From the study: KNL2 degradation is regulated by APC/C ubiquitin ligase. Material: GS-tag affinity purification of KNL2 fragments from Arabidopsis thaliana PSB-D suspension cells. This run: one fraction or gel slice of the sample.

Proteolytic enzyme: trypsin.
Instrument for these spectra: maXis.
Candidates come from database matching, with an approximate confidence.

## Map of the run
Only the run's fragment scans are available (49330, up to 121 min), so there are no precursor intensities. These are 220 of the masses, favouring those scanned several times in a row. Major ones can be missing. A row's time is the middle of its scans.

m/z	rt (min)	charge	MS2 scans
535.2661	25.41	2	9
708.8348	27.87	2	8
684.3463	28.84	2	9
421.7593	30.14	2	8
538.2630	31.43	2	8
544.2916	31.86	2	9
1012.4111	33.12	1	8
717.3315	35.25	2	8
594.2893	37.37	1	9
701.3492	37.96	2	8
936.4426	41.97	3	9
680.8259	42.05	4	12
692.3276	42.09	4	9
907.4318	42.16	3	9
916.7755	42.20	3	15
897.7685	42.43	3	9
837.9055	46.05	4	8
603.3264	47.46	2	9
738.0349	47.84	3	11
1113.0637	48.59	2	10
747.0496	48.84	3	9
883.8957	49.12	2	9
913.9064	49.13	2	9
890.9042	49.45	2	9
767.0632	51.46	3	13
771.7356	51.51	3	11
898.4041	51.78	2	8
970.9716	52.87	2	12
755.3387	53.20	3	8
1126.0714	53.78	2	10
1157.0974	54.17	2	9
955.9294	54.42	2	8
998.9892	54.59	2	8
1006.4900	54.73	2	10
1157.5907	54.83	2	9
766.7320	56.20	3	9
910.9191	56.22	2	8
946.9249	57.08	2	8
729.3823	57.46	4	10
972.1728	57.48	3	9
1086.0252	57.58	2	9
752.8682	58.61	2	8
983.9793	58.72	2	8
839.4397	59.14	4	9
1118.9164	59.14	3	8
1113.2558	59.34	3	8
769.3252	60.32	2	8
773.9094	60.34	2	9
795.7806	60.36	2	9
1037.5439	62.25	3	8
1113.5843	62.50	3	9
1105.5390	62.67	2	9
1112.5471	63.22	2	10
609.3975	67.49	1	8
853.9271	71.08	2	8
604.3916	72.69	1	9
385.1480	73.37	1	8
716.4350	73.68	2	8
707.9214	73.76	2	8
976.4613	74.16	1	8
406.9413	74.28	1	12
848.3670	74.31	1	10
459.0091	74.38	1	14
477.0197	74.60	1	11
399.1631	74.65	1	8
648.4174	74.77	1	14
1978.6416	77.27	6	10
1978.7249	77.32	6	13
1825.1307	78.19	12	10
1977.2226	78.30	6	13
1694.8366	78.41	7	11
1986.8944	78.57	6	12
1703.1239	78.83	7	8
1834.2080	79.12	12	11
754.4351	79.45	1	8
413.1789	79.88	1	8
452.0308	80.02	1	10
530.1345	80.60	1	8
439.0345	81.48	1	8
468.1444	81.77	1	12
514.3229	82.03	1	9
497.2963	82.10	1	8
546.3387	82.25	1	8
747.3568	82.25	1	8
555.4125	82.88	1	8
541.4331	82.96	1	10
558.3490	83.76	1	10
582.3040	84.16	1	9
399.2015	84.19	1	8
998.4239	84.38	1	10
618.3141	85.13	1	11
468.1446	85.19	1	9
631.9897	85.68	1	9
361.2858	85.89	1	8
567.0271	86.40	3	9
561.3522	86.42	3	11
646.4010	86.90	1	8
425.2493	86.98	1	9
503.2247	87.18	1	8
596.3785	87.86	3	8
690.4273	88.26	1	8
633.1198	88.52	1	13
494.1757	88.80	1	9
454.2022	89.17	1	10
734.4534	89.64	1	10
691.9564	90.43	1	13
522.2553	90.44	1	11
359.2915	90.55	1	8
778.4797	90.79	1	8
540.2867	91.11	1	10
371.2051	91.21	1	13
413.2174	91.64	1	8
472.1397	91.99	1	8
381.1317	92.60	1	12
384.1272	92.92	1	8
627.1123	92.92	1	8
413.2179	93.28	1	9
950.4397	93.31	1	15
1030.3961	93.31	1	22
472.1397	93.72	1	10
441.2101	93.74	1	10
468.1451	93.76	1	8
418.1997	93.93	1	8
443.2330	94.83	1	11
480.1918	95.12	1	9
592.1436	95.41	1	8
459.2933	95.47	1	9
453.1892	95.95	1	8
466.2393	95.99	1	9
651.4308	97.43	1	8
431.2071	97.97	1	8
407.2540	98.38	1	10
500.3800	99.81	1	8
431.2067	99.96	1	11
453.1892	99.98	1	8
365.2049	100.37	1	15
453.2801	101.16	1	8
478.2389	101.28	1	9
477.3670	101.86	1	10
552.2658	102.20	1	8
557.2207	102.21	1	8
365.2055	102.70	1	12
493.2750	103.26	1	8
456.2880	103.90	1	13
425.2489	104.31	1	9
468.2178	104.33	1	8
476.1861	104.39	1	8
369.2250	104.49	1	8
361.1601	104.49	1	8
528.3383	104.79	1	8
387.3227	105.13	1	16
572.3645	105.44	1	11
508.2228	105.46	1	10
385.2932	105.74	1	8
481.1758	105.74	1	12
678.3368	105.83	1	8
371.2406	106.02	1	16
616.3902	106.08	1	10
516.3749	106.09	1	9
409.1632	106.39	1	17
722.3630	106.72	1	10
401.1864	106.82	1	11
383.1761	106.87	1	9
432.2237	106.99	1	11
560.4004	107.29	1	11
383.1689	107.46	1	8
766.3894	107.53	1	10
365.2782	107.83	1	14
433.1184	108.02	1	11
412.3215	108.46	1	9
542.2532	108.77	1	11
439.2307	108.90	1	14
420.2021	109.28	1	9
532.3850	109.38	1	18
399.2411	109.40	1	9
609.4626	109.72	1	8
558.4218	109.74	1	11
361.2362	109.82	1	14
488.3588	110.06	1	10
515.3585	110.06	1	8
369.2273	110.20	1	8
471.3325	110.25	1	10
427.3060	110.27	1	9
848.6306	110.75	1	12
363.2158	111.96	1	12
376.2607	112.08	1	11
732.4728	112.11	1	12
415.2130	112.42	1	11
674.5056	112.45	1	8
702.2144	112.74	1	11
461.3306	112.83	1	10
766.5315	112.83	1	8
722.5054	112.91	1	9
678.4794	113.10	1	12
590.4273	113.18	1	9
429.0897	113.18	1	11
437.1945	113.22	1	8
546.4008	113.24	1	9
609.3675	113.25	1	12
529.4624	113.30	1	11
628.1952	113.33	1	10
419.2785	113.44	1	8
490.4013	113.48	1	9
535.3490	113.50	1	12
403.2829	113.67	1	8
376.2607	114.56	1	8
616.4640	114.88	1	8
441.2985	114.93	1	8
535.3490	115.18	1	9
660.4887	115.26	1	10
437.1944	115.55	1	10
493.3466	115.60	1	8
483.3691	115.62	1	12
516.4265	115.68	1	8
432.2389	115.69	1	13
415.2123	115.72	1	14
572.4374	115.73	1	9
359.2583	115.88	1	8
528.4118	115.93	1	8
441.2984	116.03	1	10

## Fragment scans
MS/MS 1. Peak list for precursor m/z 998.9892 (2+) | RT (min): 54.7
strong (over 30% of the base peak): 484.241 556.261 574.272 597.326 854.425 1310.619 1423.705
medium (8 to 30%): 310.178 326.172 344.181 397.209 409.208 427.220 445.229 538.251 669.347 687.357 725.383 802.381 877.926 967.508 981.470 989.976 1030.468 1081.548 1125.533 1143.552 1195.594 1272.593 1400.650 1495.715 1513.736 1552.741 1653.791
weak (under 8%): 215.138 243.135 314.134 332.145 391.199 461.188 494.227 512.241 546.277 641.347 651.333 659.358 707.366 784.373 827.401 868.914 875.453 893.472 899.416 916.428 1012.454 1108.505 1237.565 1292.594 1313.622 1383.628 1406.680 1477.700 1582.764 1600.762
Fragment matches:
a2 215.138
b2 243.135
y2 310.178
internal TTE-H2O 314.134
b3-H2O 326.172
internal TTE 332.145
b3 344.181
y3 397.209
b4-H2O 427.220
b4 445.229
y4 484.241
a5 546.277
b5-H2O 556.261
b5 574.272
y5 597.326
a6 659.358
b6-H2O 669.347
b6 687.357
y6-H2O 707.366
y6 725.383
b7-H2O 784.373
b7 802.381
y14++ 827.401
y7 854.425
y15-H2O++ 868.914
y15++ 877.926
b8 916.428
y8 967.508
p-H2O++ 989.976
b9-H2O 1012.454
b9 1030.468
y9 1081.548
b10-H2O 1125.533
b10 1143.552
y10 1195.594
b11 1272.593
y11 1310.619
b12-NH3 1383.628
b12 1400.650
y12-NH3 1406.680
y12 1423.705
b13-H2O 1495.715
b13 1513.736
y13 1552.741
b14-H2O 1582.764
b14 1600.762
y14 1653.791
Putative peptide: ELTTEIDNNIEQISSYK, 99%

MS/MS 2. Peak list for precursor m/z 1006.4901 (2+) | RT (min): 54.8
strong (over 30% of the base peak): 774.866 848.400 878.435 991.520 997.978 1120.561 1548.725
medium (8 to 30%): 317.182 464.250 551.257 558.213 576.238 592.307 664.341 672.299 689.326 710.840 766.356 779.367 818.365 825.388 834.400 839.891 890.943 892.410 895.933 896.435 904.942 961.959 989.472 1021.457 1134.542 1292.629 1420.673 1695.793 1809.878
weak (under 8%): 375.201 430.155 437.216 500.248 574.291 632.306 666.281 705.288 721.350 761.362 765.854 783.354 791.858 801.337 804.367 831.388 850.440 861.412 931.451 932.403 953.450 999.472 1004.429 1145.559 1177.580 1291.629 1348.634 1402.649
Fragment matches:
y3 317.182
internal FIN 375.201
internal EGNE 430.155
b4 437.216
y4 464.250
b5 551.257
y5 592.307
b6 664.341
b13++ 710.840
y6 721.350
b7-H2O 761.362
b14-H2O++ 765.854
b14-NH3++ 766.356
b14++ 774.866
b7 779.367
y7-NH3 818.365
b15-NH3++ 839.891
b15++ 848.400
a8 850.440
b8-NH3 861.412
b8 878.435
y8 892.410
b16-H2O++ 895.933
b16-NH3++ 896.435
b16++ 904.942
b17-NH3++ 953.450
b17++ 961.959
b9 991.520
p-NH3++ 997.978
y9-NH3 1004.429
y9 1021.457
b10 1120.561
y10 1134.542
b11 1177.580
b12 1291.629
y12 1348.634
b13-H2O 1402.649
b13 1420.673
b14 1548.725
b15 1695.793
Putative peptide: LGEHNIDVLEGNEQFINA, 99%

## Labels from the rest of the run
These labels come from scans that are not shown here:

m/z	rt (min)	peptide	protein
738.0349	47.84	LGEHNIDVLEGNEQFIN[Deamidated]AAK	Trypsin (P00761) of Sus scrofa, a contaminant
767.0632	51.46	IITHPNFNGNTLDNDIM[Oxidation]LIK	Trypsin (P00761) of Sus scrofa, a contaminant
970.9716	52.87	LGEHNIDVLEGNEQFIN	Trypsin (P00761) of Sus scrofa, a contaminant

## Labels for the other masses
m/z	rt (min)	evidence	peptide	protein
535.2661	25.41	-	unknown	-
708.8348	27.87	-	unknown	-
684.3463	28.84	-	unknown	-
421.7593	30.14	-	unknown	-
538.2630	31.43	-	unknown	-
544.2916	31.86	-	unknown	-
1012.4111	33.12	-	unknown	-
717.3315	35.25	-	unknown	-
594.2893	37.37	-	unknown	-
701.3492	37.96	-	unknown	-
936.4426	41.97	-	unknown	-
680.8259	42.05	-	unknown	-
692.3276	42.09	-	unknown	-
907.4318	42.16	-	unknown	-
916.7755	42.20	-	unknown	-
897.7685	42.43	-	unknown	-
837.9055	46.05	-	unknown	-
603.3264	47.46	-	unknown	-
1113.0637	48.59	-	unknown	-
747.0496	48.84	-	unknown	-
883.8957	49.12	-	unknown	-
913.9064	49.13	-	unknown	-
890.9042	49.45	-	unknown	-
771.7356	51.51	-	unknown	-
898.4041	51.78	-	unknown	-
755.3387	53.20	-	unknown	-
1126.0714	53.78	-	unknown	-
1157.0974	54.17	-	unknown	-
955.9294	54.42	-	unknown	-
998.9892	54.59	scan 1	ELTTEIDNNIEQISSYK	KRT10 of Homo sapiens (or a close relative), a contaminant
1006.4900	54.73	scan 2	LGEHNIDVLEGNEQFINA	Trypsin (P00761) of Sus scrofa, a contaminant
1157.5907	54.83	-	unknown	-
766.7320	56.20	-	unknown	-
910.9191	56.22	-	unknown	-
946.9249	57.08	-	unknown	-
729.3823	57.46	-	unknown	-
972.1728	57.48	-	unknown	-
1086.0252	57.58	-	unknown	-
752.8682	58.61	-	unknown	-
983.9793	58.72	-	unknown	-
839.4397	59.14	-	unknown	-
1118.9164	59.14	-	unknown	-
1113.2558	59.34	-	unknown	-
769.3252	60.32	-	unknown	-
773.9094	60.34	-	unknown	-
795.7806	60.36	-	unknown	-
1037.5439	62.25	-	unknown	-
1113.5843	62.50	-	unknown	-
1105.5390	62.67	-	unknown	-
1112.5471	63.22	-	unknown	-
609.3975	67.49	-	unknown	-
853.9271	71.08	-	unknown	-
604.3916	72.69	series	probably a PEG-type polymer or detergent, in a series 44.026 Da apart in neutral mass	-
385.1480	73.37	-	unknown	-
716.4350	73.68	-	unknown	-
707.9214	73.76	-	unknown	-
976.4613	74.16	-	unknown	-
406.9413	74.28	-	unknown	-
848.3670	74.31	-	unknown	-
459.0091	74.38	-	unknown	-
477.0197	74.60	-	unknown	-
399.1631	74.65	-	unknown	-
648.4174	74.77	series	probably a PEG-type polymer or detergent, in a series 44.026 Da apart in neutral mass	-
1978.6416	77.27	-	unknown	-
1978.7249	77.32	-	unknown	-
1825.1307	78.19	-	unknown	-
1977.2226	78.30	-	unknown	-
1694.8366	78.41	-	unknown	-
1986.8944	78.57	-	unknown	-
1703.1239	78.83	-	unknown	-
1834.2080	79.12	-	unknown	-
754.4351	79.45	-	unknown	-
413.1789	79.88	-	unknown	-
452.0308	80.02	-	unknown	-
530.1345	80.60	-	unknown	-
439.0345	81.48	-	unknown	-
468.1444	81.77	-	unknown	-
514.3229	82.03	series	probably a PEG-type polymer or detergent, in a series 44.026 Da apart in neutral mass	-
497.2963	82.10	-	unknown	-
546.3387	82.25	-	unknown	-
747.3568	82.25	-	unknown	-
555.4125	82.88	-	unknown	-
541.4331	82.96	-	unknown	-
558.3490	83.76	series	probably a PEG-type polymer or detergent, in a series 44.026 Da apart in neutral mass	-
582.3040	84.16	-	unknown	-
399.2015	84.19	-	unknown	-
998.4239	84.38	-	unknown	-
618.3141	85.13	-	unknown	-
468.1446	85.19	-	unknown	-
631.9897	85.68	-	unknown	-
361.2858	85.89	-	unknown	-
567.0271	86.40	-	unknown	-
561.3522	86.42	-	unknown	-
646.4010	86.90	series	probably a PEG-type polymer or detergent, in a series 44.026 Da apart in neutral mass	-
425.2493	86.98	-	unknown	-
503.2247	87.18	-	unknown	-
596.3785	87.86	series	probably a PEG-type polymer or detergent, in a series 44.026 Da apart in neutral mass	-
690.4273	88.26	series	probably a PEG-type polymer or detergent, in a series 44.026 Da apart in neutral mass	-
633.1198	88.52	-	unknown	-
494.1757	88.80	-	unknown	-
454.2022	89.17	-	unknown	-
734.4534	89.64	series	probably a PEG-type polymer or detergent, in a series 44.026 Da apart in neutral mass	-
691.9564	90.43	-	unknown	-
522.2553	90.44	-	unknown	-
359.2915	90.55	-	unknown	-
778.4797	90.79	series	probably a PEG-type polymer or detergent, in a series 44.026 Da apart in neutral mass	-
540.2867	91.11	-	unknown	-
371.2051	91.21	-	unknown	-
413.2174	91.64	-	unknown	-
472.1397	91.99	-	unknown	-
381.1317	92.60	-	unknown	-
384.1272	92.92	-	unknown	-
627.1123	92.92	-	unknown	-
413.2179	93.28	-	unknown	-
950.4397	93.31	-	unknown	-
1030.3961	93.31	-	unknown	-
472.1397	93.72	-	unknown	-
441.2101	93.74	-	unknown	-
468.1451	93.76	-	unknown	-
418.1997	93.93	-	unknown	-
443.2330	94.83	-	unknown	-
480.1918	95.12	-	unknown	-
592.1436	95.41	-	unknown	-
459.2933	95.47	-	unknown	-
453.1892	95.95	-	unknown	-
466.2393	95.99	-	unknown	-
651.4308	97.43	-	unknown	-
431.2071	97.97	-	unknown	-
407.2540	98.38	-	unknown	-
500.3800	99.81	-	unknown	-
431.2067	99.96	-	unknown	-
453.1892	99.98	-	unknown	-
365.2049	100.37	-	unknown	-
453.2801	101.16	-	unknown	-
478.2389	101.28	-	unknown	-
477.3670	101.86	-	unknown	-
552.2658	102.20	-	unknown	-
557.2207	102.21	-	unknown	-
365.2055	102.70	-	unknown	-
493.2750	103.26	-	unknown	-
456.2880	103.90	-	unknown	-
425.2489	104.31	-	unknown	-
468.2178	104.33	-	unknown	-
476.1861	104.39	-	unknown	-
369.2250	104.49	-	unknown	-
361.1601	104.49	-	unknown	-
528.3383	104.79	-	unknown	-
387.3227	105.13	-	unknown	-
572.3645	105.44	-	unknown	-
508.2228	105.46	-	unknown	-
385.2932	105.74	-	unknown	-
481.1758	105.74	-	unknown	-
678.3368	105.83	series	probably a PEG-type polymer or detergent, in a series 44.026 Da apart in neutral mass	-
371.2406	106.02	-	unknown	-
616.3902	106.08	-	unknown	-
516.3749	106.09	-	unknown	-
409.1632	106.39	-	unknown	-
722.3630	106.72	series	probably a PEG-type polymer or detergent, in a series 44.026 Da apart in neutral mass	-
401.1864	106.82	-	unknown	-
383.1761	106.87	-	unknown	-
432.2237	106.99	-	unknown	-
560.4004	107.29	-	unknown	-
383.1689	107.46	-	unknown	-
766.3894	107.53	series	probably a PEG-type polymer or detergent, in a series 44.026 Da apart in neutral mass	-
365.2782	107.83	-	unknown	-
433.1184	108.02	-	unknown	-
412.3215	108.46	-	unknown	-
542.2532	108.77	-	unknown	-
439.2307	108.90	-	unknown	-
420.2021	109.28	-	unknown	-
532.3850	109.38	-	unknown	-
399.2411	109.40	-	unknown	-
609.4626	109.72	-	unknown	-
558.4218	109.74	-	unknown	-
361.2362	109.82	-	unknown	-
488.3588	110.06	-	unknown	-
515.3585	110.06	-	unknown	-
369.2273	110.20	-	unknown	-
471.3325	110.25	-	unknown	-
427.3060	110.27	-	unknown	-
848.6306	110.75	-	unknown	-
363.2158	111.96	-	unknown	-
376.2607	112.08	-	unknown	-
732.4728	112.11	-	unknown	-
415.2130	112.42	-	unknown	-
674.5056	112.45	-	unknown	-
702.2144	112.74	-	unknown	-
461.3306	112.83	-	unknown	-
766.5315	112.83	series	probably a PEG-type polymer or detergent, in a series 44.026 Da apart in neutral mass	-
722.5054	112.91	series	probably a PEG-type polymer or detergent, in a series 44.026 Da apart in neutral mass	-
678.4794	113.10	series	probably a PEG-type polymer or detergent, in a series 44.026 Da apart in neutral mass	-
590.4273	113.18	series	probably a PEG-type polymer or detergent, in a series 44.026 Da apart in neutral mass	-
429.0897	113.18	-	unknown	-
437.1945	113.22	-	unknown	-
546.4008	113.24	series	probably a PEG-type polymer or detergent, in a series 44.026 Da apart in neutral mass	-
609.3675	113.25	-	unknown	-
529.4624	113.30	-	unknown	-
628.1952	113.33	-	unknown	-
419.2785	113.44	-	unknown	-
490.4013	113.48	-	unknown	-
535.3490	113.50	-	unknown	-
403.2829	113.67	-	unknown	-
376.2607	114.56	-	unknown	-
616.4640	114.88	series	probably a PEG-type polymer or detergent, in a series 44.026 Da apart in neutral mass	-
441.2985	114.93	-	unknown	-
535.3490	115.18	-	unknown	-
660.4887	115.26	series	probably a PEG-type polymer or detergent, in a series 44.026 Da apart in neutral mass	-
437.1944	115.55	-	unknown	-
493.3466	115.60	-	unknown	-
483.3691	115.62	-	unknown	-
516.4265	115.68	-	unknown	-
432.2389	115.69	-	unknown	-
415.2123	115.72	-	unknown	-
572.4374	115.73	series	probably a PEG-type polymer or detergent, in a series 44.026 Da apart in neutral mass	-
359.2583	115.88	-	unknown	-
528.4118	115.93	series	probably a PEG-type polymer or detergent, in a series 44.026 Da apart in neutral mass	-
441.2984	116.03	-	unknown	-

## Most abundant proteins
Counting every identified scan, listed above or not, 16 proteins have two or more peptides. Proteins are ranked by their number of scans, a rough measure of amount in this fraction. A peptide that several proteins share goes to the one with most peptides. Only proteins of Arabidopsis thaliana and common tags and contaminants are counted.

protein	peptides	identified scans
Beta-galactosidase (lacZ, P00722, Escherichia coli)	8	173
Trypsin (P00761, Sus scrofa), a common contaminant	17	114
Keratin, type II cytoskeletal 1 (KRT1, P04264, Homo sapiens), a common contaminant	40	103
Keratin, type I cytoskeletal 10 (KRT10, P13645, Homo sapiens), a common contaminant	29	82
Keratin, type II cytoskeletal 2 epidermal (KRT2, P35908, Homo sapiens), a common contaminant	25	53
Keratin, type I cytoskeletal 9 (KRT9, P35527, Homo sapiens), a common contaminant	25	51
Keratin, type I cytoskeletal 14 (KRT14, P02533, Homo sapiens), a common contaminant	12	19
Albumin (ALB, P02768, Homo sapiens), a common contaminant	8	16
Keratin, type II cytoskeletal 6A (KRT6A, P02538, Homo sapiens), a common contaminant	8	13
Keratin, type II cytoskeletal 5 (KRT5, P13647, Homo sapiens), a common contaminant	6	10
Kinetochore-associated protein KNL-2 homolog (KNL2, F4KCE9)	4	8
Keratin, type I cytoskeletal 16 (KRT16, P08779, Homo sapiens), a common contaminant	6	7
Alpha-S1-casein (CSN1S1, P02662, Bos taurus), a common contaminant	3	4
Desmoglein-1 (DSG1, Q02413, Homo sapiens), a common contaminant	2	4
Ribulose bisphosphate carboxylase large chain (rbcL, O03042)	2	3
hypothetical protein (AN1_LOCUS26742, A0A654GF01)	2	2